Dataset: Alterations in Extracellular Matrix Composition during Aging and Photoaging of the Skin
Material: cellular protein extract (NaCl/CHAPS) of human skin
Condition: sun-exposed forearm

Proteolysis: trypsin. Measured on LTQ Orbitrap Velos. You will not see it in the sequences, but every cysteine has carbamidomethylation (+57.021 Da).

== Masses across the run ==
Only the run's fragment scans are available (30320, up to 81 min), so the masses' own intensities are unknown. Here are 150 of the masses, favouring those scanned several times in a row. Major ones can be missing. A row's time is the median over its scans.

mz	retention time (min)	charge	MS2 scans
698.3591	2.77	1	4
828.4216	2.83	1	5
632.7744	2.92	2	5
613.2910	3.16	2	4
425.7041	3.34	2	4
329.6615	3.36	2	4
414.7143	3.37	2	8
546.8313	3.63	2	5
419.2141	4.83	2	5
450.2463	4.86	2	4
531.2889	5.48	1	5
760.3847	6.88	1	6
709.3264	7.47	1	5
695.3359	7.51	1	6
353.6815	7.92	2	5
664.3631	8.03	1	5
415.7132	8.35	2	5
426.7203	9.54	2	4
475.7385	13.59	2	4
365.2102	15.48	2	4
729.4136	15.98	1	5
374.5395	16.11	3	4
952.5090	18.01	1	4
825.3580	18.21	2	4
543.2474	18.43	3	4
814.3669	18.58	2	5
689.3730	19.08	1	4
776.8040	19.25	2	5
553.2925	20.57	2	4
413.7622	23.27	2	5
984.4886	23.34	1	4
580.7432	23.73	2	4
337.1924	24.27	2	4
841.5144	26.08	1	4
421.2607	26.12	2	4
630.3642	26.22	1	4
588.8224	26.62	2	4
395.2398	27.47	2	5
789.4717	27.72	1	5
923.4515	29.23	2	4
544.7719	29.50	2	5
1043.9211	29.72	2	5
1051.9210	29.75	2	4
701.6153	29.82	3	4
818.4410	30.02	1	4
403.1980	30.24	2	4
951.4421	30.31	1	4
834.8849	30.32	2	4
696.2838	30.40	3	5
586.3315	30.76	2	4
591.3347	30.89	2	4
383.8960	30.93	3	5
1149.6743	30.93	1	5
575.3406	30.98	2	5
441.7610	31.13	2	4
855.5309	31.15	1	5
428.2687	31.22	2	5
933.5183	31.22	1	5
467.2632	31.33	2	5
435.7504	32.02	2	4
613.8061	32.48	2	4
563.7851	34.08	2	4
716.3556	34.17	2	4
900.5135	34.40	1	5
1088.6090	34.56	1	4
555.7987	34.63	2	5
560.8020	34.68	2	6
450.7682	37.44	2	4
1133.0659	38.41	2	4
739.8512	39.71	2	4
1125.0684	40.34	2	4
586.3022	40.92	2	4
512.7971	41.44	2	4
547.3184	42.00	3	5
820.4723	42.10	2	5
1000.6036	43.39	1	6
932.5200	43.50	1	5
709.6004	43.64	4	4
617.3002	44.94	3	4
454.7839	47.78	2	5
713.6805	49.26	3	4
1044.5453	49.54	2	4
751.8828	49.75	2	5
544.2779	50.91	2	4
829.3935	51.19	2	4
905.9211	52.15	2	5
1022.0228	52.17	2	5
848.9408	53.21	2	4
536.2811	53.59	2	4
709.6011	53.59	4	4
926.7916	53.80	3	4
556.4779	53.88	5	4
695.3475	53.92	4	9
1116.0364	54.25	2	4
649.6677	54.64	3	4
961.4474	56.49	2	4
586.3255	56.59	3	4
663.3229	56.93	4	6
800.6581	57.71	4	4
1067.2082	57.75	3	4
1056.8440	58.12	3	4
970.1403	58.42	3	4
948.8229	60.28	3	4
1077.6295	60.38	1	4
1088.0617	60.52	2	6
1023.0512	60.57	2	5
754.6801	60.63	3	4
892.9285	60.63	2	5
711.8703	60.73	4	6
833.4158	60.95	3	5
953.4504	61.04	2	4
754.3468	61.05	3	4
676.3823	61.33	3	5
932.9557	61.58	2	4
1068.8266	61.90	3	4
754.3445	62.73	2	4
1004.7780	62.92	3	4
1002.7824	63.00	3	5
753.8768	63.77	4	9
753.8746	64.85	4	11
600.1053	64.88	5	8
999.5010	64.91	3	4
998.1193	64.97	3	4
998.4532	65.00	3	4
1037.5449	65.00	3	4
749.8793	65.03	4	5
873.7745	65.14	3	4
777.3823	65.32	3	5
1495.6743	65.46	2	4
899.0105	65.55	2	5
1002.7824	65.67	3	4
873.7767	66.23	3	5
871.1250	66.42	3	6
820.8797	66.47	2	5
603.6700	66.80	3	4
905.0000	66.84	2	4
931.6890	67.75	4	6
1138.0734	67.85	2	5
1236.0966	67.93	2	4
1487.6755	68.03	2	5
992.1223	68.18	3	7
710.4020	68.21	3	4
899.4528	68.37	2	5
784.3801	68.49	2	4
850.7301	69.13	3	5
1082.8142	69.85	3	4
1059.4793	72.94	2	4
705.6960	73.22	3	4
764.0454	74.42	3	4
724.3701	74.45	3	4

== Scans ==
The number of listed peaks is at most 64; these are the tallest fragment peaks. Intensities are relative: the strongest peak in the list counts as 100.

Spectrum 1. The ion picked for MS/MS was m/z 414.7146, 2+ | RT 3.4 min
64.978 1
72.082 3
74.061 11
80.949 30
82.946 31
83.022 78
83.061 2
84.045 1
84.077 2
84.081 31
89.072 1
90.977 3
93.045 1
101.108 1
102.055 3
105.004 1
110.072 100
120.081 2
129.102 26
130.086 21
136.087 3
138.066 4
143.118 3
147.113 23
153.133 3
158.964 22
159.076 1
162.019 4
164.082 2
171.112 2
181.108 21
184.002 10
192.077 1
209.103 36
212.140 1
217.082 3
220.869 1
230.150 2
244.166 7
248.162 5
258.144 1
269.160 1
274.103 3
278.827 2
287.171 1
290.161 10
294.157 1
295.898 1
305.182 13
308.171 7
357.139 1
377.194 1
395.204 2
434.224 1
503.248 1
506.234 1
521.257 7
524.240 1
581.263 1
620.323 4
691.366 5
Possible peptides: {"HAVSEGTK": 0.99}
Protein: Histone H2B type 1-K (H2BC12, O60814) (or a close relative)
Fragment ions: 72.082 V immonium, 74.061 T immonium, 84.045 E-H2O immonium, 84.081 K-NH3 immonium, 101.108 K immonium, 102.055 E immonium, 110.072 H immonium, 129.102 y1-H2O, 130.086 y1-NH3, 143.118 internal AV-CO, 147.113 y1, 159.076 internal GT, 171.112 internal AV, 181.108 a2, 209.103 b2, 217.082 internal SE, 230.150 y2-H2O, 248.162 y2, 258.144 internal AVS, 274.103 internal SEG, 287.171 y3-H2O, 290.161 b3-H2O, 305.182 y3, 308.171 b3, 377.194 b4-H2O, 395.204 b4, 434.224 y4, 503.248 y5-H2O, 506.234 b5-H2O, 521.257 y5, 524.240 b5, 581.263 b6, 620.323 y6, 691.366 y7

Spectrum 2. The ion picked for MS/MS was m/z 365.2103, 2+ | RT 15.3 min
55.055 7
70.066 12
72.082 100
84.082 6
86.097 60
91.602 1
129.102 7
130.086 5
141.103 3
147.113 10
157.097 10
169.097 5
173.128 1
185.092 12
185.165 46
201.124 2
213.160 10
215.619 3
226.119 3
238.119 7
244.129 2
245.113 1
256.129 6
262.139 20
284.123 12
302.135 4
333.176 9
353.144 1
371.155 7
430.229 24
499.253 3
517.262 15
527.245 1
Possible peptides: {"VLSPADK": 0.99}
Protein: Hemoglobin subunit alpha (HBA1, P69905) (or a close relative)
Fragment ions: 70.066 P immonium, 72.082 V immonium, 84.082 K-NH3 immonium, 86.097 L/I immonium, 129.102 y1-H2O, 130.086 y1-NH3, 141.103 internal PA-CO, 147.113 y1, 157.097 internal SP-CO, 169.097 internal PA, 173.128 internal LS-CO, 185.092 internal SP, 185.165 a2, 201.124 internal LS, 213.160 b2, 215.619 y4++, 238.119 internal SPA-H2O, 244.129 y2-H2O, 245.113 y2-NH3, 256.129 internal SPA, 262.139 y2, 284.123 internal PAD, 333.176 y3, 371.155 internal SPAD, 430.229 y4, 499.253 y5-H2O, 517.262 y5

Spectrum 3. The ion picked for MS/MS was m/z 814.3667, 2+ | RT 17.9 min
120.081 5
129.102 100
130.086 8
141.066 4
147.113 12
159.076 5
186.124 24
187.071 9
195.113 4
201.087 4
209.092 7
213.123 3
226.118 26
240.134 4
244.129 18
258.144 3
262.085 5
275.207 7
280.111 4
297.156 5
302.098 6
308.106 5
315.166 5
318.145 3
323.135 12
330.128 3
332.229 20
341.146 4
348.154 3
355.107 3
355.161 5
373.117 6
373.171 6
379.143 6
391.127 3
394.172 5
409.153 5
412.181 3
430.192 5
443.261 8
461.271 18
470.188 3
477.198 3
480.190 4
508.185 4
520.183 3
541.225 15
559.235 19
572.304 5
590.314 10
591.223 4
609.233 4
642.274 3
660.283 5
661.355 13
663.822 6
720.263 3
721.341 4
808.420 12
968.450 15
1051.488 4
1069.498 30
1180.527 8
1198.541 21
Possible peptides: {"ADDKETCFAEEGKK": 0.99}
Protein: Albumin (ALB, P02768)
Fragment ions: 120.081 F immonium, 129.102 y1-H2O, 130.086 y1-NH3, 147.113 y1, 159.076 a2, 186.124 internal GK, 187.071 b2, 201.087 internal AE, 240.134 internal KE-H2O, 244.129 internal DK, 258.144 internal KE, 262.085 internal TC, 275.207 y2, 280.111 internal CF-CO, 297.156 internal EGK-H2O, 302.098 b3, 308.106 internal CF, 315.166 internal EGK, 330.128 internal AEE, 332.229 y3, 348.154 internal FAE, 355.161 internal DKE-H2O, 373.117 internal ETC-H2O, 373.171 internal DKE, 379.143 internal CFA, 391.127 internal ETC, 409.153 internal TCF, 412.181 b4-H2O, 430.192 b4, 443.261 y4-H2O, 461.271 y4, 477.198 internal FAEE, 480.190 internal TCFA, 508.185 internal CFAE, 541.225 b5-H2O, 559.235 b5, 572.304 y5-H2O, 590.314 y5, 642.274 b6-H2O, 660.283 b6, 661.355 y6, 663.822 y11++, 721.341 y12++, 808.420 y7, 968.450 y8, 1051.488 y9-H2O, 1069.498 y9, 1180.527 y10-H2O, 1198.541 y10

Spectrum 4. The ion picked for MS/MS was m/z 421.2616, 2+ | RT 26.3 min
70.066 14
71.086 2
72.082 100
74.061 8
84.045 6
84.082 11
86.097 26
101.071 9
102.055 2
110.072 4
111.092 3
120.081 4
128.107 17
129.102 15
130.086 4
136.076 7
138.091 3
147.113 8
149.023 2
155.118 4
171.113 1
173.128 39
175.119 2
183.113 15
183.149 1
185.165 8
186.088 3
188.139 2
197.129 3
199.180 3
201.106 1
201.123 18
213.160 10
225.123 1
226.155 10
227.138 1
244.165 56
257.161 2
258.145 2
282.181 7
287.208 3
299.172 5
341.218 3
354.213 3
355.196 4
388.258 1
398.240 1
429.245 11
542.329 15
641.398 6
Possible peptides: {"VTVLGQPK": 0.99}
Protein: Immunoglobulin lambda-1 light chain (P0DOX8) (or a close relative)
Fragment ions: 70.066 P immonium, 72.082 V immonium, 74.061 T immonium, 84.045 Q-NH3 immonium, 84.082 K-NH3 immonium, 86.097 L/I immonium, 101.071 Q immonium, 129.102 y1-H2O, 130.086 y1-NH3, 147.113 y1, 171.113 internal LG, 173.128 a2, 183.113 b2-H2O, 185.165 internal VL-CO, 186.088 internal GQ, 201.123 b2, 213.160 internal VL, 226.155 y2-H2O, 227.138 y2-NH3, 244.165 y2, 282.181 b3-H2O, 299.172 internal LGQ, 354.213 y3-H2O, 355.196 y3-NH3, 398.240 internal VLGQ, 429.245 y4, 542.329 y5, 641.398 y6

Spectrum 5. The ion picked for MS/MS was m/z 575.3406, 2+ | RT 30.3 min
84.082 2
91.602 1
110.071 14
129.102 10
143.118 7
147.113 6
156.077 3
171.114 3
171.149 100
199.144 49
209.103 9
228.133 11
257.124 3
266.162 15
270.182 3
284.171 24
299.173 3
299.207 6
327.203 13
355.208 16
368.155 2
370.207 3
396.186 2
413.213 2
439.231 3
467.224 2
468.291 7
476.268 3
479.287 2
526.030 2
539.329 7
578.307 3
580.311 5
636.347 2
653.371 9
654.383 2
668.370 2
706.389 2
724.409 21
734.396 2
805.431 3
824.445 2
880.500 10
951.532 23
Possible peptides: {"VVAGVANALAHK": 0.99}
Protein: Hemoglobin subunit beta (HBB, P68871) (or a close relative)
Fragment ions: 84.082 K-NH3 immonium, 110.071 H immonium, 129.102 y1-H2O, 143.118 internal VA-CO, 147.113 y1, 171.114 internal VA, 171.149 a2, 199.144 b2, 209.103 internal AH, 228.133 internal VAG, 257.124 internal ANA, 266.162 y2-H2O, 270.182 b3, 284.171 y2, 299.173 internal NAL, 299.207 a4, 327.203 b4, 355.208 y3, 370.207 internal ANAL, 468.291 y4, 476.268 y10++, 539.329 y5, 636.347 y6-NH3, 653.371 y6, 724.409 y7, 880.500 y9, 951.532 y10

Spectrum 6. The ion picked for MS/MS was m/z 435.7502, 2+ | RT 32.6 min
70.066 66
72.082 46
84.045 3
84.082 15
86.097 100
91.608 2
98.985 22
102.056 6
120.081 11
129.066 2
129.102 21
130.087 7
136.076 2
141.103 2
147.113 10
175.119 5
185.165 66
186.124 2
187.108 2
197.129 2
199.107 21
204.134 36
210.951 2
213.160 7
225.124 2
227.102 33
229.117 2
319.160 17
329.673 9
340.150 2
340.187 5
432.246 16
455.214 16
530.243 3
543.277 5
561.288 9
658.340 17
Possible peptides: {"VIPELN[Deamidated]GK": 0.99}
Protein: Glyceraldehyde-3-phosphate dehydrogenase (GAPDH, P04406)
Fragment ions: 70.066 P immonium, 72.082 V immonium, 84.045 E-H2O immonium, 84.082 K-NH3 immonium, 86.097 L/I immonium, 102.056 E immonium, 129.102 y1-H2O, 130.087 y1-NH3, 147.113 y1, 185.165 a2, 186.124 y2-H2O, 187.108 y2-NH3, 199.107 internal PE-CO, 204.134 y2, 213.160 b2, 227.102 internal PE, 229.117 internal LN[Deamidated], 319.160 y3, 329.673 y6++, 340.187 internal IPE, 432.246 y4, 455.214 internal PELN[Deamidated], 543.277 y5-H2O, 561.288 y5, 658.340 y6

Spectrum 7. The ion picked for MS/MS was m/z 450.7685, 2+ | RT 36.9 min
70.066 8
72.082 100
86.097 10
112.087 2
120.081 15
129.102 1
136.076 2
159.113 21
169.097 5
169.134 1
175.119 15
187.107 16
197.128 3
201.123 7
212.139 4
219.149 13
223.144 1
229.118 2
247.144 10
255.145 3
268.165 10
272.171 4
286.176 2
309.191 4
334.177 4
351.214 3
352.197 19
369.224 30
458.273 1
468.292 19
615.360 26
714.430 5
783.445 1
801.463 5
Possible peptides: {"VSVFVPPR": 0.99}
Protein: Immunoglobulin heavy constant mu (IGHM, P01871) (or a close relative)
Fragment ions: 70.066 P immonium, 72.082 V immonium, 112.087 R-NH3 immonium, 120.081 F immonium, 159.113 a2, 169.097 b2-H2O, 169.134 internal VP-CO, 175.119 y1, 187.107 b2, 197.128 internal VP, 219.149 internal VF-CO, 247.144 internal VF, 255.145 y2-NH3, 268.165 b3-H2O, 272.171 y2, 286.176 b3, 334.177 internal SVF, 351.214 y3-H2O, 352.197 y3-NH3, 369.224 y3, 468.292 y4, 615.360 y5, 714.430 y6, 783.445 y7-H2O, 801.463 y7

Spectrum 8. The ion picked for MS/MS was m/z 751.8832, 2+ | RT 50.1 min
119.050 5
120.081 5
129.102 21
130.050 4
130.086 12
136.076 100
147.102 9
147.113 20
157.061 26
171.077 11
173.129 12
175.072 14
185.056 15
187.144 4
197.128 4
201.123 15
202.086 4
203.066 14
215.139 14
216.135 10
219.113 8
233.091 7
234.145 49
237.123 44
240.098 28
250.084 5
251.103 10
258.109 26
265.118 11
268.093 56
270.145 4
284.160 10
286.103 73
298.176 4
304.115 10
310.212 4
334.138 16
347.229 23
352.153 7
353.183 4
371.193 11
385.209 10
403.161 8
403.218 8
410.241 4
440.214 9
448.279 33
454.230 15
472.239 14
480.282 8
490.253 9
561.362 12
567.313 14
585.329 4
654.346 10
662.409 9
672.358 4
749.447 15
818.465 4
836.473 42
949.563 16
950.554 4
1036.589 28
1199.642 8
Possible peptides: {"DSTYSLSSTLTLSK": 0.99}
Protein: Immunoglobulin kappa light chain (P0DOX7) (or a close relative)
Fragment ions: 129.102 y1-H2O, 130.086 y1-NH3, 136.076 Y immonium, 147.113 y1, 173.129 internal SL-CO, 175.072 a2, 185.056 b2-H2O, 187.144 internal TL-CO, 197.128 internal TL-H2O, 201.123 internal SL, 203.066 b2, 215.139 internal TL, 216.135 y2-H2O, 233.091 internal YS-H2O, 234.145 y2, 237.123 internal TY-CO, 251.103 internal YS, 265.118 internal TY, 286.103 b3-H2O, 304.115 b3, 334.138 internal STY-H2O, 347.229 y3, 352.153 internal STY, 403.218 internal STLT, 448.279 y4, 561.362 y5, 662.409 y6, 749.447 y7, 818.465 y8-H2O, 836.473 y8, 949.563 y9, 1036.589 y10, 1199.642 y11

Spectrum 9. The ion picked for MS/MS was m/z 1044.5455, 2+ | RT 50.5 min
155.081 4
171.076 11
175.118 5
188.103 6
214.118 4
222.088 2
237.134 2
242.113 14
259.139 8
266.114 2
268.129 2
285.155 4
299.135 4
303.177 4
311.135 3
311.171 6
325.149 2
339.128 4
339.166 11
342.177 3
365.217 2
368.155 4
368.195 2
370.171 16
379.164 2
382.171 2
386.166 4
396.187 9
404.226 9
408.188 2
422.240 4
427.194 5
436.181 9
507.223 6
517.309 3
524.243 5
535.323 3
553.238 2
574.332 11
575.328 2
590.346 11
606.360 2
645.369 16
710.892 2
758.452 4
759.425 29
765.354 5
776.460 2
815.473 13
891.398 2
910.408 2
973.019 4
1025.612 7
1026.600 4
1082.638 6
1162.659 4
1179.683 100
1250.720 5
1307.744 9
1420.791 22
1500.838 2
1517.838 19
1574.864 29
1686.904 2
Possible peptides: {"GSP[Oxidation]GAQGPP[Oxidation]GAPGPLGIAGITGAR": 0.45}
Protein: Collagen alpha-1(III) chain (COL3A1, P02461), if the peptide is right
Fragment ions: 155.081 internal GP, 171.076 internal P[Oxidation]G, 175.118 y1, 242.113 internal P[Oxidation]GA, 268.129 internal GPP[Oxidation], 303.177 y3, 325.149 internal GPP[Oxidation]G, 339.166 internal PP[Oxidation]GA, 365.217 internal PGPL, 368.155 b5-H2O, 370.171 internal P[Oxidation]GAQ, 386.166 b5, 396.187 internal QGPP[Oxidation], 404.226 y4, 422.240 internal PGPLG, 427.194 internal P[Oxidation]GAQG, 517.309 y5, 524.243 internal P[Oxidation]GAQGP, 535.323 internal PGPLGI, 553.238 b7-H2O, 574.332 y6, 590.346 y13++, 645.369 y7, 710.892 y16++, 758.452 y8, 759.425 y17++, 815.473 y9, 891.398 b11-H2O, 1025.612 y11, 1082.638 y12, 1162.659 y13-NH3, 1179.683 y13, 1250.720 y14, 1307.744 y15, 1420.791 y16, 1517.838 y17, 1574.864 y18

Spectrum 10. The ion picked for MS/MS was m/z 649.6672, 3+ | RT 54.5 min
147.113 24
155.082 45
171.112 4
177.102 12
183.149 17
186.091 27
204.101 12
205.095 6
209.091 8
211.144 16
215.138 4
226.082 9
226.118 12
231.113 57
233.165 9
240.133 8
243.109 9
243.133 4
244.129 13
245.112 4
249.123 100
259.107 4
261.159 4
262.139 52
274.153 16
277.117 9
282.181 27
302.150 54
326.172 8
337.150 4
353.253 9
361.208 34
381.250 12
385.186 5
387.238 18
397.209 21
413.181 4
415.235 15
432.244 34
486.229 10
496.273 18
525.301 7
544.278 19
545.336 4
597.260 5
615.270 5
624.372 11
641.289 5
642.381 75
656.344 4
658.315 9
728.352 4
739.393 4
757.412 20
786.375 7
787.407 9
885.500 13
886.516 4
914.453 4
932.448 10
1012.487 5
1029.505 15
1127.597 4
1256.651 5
Possible peptides: {"EFPGFLENQKDPLAVDK": 0.99}
Protein: Protein S100-A10 (S100A10, P60903)
Fragment ions: 147.113 y1, 155.082 internal PG, 171.112 internal AV, 177.102 internal GF-CO, 183.149 internal PL-CO, 205.095 internal GF, 211.144 internal PL, 215.138 internal LE-CO, 233.165 internal FL-CO, 243.109 internal NQ, 243.133 internal LE, 244.129 y2-H2O, 245.112 y2-NH3, 249.123 a2, 259.107 b2-H2O, 261.159 internal FL, 262.139 y2, 277.117 b2, 282.181 internal PLA, 302.150 internal FPG, 326.172 internal DPL, 361.208 y3, 381.250 internal PLAV, 397.209 internal DPLA, 413.181 b4-H2O, 415.235 internal PGFL, 432.244 y4, 486.229 internal NQKD, 496.273 internal PLAVD, 544.278 internal PGFLE, 545.336 y5, 624.372 y6-H2O, 642.381 y6, 658.315 internal PGFLEN, 739.393 y7-H2O, 757.412 y7, 787.407 y14++, 885.500 y8, 1127.597 y10, 1256.651 y11

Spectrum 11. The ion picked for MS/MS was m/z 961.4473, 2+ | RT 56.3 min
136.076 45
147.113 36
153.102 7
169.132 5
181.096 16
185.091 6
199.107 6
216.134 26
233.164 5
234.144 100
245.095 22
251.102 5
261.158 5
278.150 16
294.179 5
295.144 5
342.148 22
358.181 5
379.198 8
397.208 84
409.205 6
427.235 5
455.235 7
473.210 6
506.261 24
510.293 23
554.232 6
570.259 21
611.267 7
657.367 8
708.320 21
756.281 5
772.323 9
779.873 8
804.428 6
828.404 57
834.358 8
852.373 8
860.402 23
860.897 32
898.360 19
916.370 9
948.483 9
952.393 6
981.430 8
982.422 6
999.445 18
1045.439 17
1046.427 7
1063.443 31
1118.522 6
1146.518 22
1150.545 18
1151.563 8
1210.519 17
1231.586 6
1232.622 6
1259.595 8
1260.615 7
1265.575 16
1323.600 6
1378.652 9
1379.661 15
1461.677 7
Possible peptides: {"TTPPM[Oxidation]LDSDGSFFLYSK": 0.99}
Protein: Immunoglobulin heavy constant gamma 3 (IGHG3, P01860) (or a close relative)
Fragment ions: 136.076 Y immonium, 147.113 y1, 181.096 internal TP-H2O, 185.091 b2-H2O, 199.107 internal TP, 216.134 y2-H2O, 233.164 internal FL-CO, 234.144 y2, 245.095 internal PM[Oxidation], 251.102 internal YS, 261.158 internal FL, 295.144 internal FF, 342.148 internal PPM[Oxidation], 358.181 internal PM[Oxidation]L, 379.198 b4-H2O, 397.208 b4, 455.235 internal PPM[Oxidation]L, 473.210 internal PM[Oxidation]LD, 510.293 y4, 570.259 internal PPM[Oxidation]LD, 657.367 y5, 804.428 y6, 828.404 y15-CH4SO++, 860.402 y15++, 860.897 y15++ 13C, 948.483 y8, 1150.545 y10, 1265.575 y11, 1378.652 y12, 1379.661 y12 13C

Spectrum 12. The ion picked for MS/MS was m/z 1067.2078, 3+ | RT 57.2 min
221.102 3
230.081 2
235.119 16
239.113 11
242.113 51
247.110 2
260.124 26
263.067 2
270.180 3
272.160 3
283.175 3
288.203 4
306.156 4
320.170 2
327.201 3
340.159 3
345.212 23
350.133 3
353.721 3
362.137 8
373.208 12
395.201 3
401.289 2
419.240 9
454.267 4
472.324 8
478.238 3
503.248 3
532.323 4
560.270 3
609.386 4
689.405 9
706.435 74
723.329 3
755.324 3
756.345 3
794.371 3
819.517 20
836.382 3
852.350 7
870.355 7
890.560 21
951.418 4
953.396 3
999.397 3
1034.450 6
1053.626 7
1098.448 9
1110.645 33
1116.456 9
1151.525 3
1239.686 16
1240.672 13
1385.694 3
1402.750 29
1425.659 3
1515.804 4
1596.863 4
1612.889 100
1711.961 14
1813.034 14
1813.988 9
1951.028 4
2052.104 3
Possible peptides: {"TTGIVM[Oxidation]DSGDGVTHTVPIYEGYALPHAILR": 0.99}
Protein: Actin, cytoplasmic 2 (ACTG1, P63261) (or a close relative)
Fragment ions: 221.102 internal TH-H2O, 235.119 internal PH, 239.113 internal TH, 242.113 b3-H2O, 247.110 internal VM[Oxidation], 260.124 b3, 270.180 internal GIV, 272.160 internal TGI, 288.203 y2, 306.156 internal PHA, 340.159 internal THT, 345.212 y6-NH3++, 350.133 internal YEG, 353.721 y6++, 362.137 internal VM[Oxidation]D, 373.208 b4, 395.201 internal GVTH, 401.289 y3, 419.240 internal ALPH, 454.267 b5-H2O, 472.324 y4, 503.248 internal PIYE, 532.323 internal PHAIL, 560.270 internal PIYEG, 609.386 y5, 689.405 y6-NH3, 706.435 y6, 794.371 b16++, 819.517 y7, 890.560 y8, 1053.626 y9, 1110.645 y10, 1239.686 y11, 1402.750 y12, 1612.889 y14, 1711.961 y15

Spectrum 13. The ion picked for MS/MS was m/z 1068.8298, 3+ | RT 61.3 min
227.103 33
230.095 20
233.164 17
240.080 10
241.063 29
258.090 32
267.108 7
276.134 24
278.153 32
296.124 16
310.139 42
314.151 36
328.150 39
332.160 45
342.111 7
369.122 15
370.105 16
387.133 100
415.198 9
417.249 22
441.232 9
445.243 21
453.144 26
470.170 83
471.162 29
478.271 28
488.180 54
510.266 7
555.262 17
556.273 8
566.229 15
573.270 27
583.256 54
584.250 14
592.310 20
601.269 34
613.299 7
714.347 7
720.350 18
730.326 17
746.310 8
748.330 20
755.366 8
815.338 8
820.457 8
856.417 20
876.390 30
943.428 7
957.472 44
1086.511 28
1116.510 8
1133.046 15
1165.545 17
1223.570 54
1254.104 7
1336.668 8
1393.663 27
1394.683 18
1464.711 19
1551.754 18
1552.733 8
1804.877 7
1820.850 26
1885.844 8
Possible peptides: {"CPETLFQPSFIGM[Oxidation]ESAGIHETTYNSIMK": 0.99}
Protein: Actin, gamma-enteric smooth muscle (ACTG2, P63267) (or a close relative)
Fragment ions: 227.103 internal PE, 230.095 a2, 240.080 b2-H2O, 258.090 b2, 267.108 internal HE, 276.134 internal FQ, 278.153 y2, 310.139 internal PET-H2O, 314.151 internal PSF-H2O, 328.150 internal PET, 332.160 internal PSF, 369.122 b3-H2O, 387.133 b3, 441.232 internal PETL, 445.243 internal PSFI, 470.170 b4-H2O, 478.271 y4, 488.180 b4, 573.270 a5, 583.256 b5-H2O, 592.310 y5, 601.269 b5, 730.326 b6-H2O, 748.330 b6, 755.366 y6, 856.417 y7, 876.390 b7, 957.472 y8, 1086.511 y9, 1116.510 y20++, 1223.570 y10, 1336.668 y11, 1393.663 y12, 1464.711 y13, 1551.754 y14, 1820.850 y17-CH4SO

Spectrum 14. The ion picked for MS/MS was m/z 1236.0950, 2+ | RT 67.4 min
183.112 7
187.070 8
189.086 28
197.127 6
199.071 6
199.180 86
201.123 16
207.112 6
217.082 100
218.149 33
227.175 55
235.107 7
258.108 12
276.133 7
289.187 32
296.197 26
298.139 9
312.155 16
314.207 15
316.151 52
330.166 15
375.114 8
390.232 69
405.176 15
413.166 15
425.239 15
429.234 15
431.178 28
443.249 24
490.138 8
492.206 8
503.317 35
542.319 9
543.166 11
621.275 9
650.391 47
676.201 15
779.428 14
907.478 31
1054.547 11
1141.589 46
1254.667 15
Possible peptides: {"LISEVDSDGDGEISFQEFLTAAK": 0.99}
Protein: Calmodulin-like protein 5 (CALML5, Q9NZT1)
Fragment ions: 187.070 internal GE, 189.086 internal SE-CO, 199.071 internal SE-H2O, 199.180 a2, 201.123 y2-NH3, 207.112 internal SF-CO, 217.082 internal SE, 218.149 y2, 227.175 b2, 235.107 internal SF, 258.108 internal QE, 276.133 internal FQ, 289.187 y3, 296.197 b3-H2O, 298.139 internal SEV-H2O, 312.155 internal ISE-H2O, 314.207 b3, 316.151 internal SEV, 330.166 internal ISE, 375.114 internal DSDG, 390.232 y4, 405.176 internal FQE, 425.239 b4-H2O, 429.234 internal ISEV, 431.178 internal SEVD, 443.249 b4, 492.206 internal SFQE, 503.317 y5, 542.319 b5, 650.391 y6, 779.428 y7, 907.478 y8, 1054.547 y9, 1141.589 y10, 1254.667 y11

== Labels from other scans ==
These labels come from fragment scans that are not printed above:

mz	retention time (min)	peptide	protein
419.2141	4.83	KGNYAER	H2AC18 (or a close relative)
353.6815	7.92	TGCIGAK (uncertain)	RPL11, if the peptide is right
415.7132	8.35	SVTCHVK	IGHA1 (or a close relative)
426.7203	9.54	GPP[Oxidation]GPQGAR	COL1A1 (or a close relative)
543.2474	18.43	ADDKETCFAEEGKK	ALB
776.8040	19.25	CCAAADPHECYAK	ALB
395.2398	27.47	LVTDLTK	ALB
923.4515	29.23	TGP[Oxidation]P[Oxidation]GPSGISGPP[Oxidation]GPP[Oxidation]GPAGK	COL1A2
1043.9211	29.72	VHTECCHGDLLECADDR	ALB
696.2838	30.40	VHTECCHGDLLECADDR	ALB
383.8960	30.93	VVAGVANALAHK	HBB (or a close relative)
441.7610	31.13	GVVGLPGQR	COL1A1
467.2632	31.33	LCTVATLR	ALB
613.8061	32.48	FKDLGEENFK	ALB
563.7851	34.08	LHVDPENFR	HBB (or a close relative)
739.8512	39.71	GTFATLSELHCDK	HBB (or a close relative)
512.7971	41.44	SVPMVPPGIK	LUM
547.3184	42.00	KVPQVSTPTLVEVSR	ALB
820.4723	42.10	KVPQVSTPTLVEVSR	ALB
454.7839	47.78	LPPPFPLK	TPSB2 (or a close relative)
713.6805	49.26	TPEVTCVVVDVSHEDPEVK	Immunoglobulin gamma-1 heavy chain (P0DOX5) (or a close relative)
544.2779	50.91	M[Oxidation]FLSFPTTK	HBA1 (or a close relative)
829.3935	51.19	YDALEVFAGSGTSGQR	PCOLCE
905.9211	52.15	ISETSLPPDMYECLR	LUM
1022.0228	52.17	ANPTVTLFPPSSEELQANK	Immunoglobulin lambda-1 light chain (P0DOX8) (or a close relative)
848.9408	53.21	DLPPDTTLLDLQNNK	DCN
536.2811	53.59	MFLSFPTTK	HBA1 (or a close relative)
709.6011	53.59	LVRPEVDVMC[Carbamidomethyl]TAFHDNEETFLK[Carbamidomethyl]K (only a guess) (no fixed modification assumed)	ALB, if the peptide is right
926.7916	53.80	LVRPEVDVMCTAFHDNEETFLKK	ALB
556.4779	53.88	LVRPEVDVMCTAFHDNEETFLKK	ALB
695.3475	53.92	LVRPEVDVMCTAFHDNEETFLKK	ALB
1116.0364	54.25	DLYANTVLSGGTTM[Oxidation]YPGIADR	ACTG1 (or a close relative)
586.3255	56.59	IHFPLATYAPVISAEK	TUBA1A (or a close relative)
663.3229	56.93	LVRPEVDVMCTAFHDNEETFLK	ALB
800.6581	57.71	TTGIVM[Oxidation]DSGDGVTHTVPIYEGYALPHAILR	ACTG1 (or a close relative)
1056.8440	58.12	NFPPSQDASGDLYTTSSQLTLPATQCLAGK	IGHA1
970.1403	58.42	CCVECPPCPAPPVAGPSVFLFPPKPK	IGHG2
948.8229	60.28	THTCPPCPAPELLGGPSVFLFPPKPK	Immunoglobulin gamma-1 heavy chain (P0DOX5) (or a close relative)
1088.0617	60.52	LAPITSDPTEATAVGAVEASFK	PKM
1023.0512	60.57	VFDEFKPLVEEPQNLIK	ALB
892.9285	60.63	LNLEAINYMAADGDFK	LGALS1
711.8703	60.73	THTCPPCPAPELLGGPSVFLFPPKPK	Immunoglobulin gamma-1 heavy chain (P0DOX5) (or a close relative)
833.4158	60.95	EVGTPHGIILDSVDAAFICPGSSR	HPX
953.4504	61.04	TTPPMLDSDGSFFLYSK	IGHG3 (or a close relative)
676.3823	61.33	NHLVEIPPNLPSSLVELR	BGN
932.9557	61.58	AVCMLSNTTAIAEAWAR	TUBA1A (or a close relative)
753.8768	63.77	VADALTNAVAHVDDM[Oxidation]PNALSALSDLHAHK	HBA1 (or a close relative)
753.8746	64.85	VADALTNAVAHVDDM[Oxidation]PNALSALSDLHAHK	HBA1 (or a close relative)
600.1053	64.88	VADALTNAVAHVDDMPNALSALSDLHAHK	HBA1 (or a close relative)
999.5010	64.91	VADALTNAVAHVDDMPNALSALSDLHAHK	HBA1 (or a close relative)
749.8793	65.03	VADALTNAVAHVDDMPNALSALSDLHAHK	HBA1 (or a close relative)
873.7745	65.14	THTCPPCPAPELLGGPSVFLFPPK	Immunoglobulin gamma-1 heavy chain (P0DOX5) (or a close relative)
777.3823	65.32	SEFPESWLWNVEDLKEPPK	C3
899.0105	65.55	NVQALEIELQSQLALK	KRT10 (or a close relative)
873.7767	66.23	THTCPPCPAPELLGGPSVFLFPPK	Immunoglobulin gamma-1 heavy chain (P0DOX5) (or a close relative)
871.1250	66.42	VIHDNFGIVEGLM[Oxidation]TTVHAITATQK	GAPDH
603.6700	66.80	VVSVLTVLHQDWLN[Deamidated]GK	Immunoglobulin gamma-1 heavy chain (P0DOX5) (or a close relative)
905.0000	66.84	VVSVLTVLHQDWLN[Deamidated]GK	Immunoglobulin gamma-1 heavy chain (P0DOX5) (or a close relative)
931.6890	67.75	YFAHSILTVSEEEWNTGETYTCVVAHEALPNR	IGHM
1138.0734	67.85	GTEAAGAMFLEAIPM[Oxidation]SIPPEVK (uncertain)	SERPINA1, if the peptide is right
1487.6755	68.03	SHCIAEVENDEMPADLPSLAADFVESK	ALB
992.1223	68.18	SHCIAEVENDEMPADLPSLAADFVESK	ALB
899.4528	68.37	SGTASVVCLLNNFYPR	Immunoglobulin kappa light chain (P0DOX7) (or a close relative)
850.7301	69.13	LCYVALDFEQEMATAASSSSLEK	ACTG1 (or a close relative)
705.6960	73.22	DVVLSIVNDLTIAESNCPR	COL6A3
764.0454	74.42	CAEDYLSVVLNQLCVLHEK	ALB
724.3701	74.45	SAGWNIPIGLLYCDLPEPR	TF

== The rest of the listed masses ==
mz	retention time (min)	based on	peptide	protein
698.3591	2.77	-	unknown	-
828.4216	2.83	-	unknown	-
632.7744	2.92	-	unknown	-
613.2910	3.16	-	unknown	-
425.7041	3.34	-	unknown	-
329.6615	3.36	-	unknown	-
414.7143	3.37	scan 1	HAVSEGTK	H2BC12 (or a close relative)
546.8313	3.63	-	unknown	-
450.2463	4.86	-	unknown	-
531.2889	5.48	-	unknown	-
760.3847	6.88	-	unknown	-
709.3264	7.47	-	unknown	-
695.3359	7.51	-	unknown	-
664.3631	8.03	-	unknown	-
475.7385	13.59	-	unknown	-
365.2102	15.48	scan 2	VLSPADK	HBA1 (or a close relative)
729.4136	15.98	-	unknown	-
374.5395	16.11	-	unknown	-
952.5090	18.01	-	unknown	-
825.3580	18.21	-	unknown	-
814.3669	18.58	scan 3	ADDKETCFAEEGKK	ALB
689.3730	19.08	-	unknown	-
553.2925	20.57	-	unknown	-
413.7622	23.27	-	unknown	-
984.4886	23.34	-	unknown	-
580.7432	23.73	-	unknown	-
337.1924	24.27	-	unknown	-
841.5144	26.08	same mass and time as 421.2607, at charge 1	VTVLGQPK	Immunoglobulin lambda-1 light chain (P0DOX8) (or a close relative)
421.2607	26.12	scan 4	VTVLGQPK	Immunoglobulin lambda-1 light chain (P0DOX8) (or a close relative)
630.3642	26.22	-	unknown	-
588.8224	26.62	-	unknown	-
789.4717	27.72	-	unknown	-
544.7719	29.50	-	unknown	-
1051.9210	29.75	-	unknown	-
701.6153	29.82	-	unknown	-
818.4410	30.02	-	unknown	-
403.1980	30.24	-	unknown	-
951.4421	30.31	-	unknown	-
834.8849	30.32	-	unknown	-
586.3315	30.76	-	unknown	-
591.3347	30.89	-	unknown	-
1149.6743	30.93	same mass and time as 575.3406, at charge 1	VVAGVANALAHK	HBB (or a close relative)
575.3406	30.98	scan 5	VVAGVANALAHK	HBB (or a close relative)
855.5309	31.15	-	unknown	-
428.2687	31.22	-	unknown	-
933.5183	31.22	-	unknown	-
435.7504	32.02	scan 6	VIPELN[Deamidated]GK	GAPDH
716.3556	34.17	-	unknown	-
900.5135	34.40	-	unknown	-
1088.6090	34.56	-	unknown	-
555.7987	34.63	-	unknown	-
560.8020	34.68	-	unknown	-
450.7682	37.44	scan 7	VSVFVPPR	IGHM (or a close relative)
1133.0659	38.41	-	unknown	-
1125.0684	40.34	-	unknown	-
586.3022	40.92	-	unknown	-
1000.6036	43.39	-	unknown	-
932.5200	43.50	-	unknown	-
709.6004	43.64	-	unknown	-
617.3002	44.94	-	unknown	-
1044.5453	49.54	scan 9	GSP[Oxidation]GAQGPP[Oxidation]GAPGPLGIAGITGAR (only a guess)	COL3A1, if the peptide is right
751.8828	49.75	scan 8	DSTYSLSSTLTLSK	Immunoglobulin kappa light chain (P0DOX7) (or a close relative)
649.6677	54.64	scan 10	EFPGFLENQKDPLAVDK	S100A10
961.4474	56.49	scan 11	TTPPM[Oxidation]LDSDGSFFLYSK	IGHG3 (or a close relative)
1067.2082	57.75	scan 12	TTGIVM[Oxidation]DSGDGVTHTVPIYEGYALPHAILR	ACTG1 (or a close relative)
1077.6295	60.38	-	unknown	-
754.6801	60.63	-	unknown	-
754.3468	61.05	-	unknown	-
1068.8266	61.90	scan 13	CPETLFQPSFIGM[Oxidation]ESAGIHETTYNSIMK	ACTG2 (or a close relative)
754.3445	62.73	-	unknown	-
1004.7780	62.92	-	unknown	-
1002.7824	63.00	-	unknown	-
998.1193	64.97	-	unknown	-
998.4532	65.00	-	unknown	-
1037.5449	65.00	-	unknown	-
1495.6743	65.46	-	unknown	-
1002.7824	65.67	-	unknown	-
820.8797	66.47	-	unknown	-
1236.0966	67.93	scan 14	LISEVDSDGDGEISFQEFLTAAK	CALML5
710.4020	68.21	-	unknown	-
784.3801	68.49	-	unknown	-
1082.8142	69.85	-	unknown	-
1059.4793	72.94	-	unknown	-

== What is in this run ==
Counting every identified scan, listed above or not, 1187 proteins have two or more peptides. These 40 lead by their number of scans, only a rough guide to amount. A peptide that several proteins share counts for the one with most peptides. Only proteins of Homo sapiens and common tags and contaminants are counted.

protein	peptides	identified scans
Albumin (ALB, P02768)	85	652
Hemoglobin subunit alpha (HBA1, P69905)	16	290
Neuroblast differentiation-associated protein AHNAK (AHNAK, Q09666)	146	176
Hemoglobin subunit beta (HBB, P68871)	15	148
Collagen alpha-3(VI) chain (COL6A3, P12111)	90	135
Filamin-A (FLNA, P21333)	94	127
Actin, cytoplasmic 2 (ACTG1, P63261)	27	127
Collagen alpha-1(I) chain (COL1A1, P02452)	40	99
Filaggrin (FLG, P20930)	55	93
Complement C3 (C3, P01024)	67	92
Spectrin alpha chain, non-erythrocytic 1 (SPTAN1, Q13813)	78	90
Serotransferrin (TF, P02787)	43	90
Myosin-9 (MYH9, P35579)	74	88
Alpha-2-macroglobulin (A2M, P01023)	58	82
Immunoglobulin gamma-1 heavy chain (P0DOX5)	18	82
Vimentin (VIM, P08670)	38	78
Fatty acid synthase (FASN, P49327)	69	75
Myosin-11 (MYH11, P35749)	61	74
Fibrillin-1 (FBN1, P35555)	61	68
Pyruvate kinase PKM (PKM, P14618)	36	65
Annexin A2 (ANXA2, P07355)	30	65
Glyceraldehyde-3-phosphate dehydrogenase (GAPDH, P04406)	18	65
Spectrin beta chain, non-erythrocytic 1 (SPTBN1, Q01082)	53	60
Alpha-actinin-4 (ACTN4, O43707)	43	59
Alpha-1-antitrypsin (SERPINA1, P01009)	24	58
Histone H2B type 1-K (H2BC12, O60814) (or a close relative)	7	58
Ras GTPase-activating-like protein IQGAP1 (IQGAP1, P46940)	48	55
Apolipoprotein B-100 (APOB, P04114)	49	53
Filamin-B (FLNB, O75369)	49	51
Talin-1 (TLN1, Q9Y490)	46	50
Sodium/potassium-transporting ATPase subunit alpha-1 (ATP1A1, P05023)	41	50
Glycogen phosphorylase, brain form (PYGB, P11216)	40	50
Collagen alpha-1(VI) chain (COL6A1, P12109)	27	49
Decorin (DCN, P07585)	19	48
Collagen alpha-1(III) chain (COL3A1, P02461)	26	47
Alpha-enolase (ENO1, P06733)	21	47
Collagen alpha-2(VI) chain (COL6A2, P12110)	29	46
Apolipoprotein A-I (APOA1, P02647)	27	46
ATP synthase F(1) complex subunit beta, mitochondrial (ATP5F1B, P06576)	26	46
Plectin (PLEC, Q15149)	42	45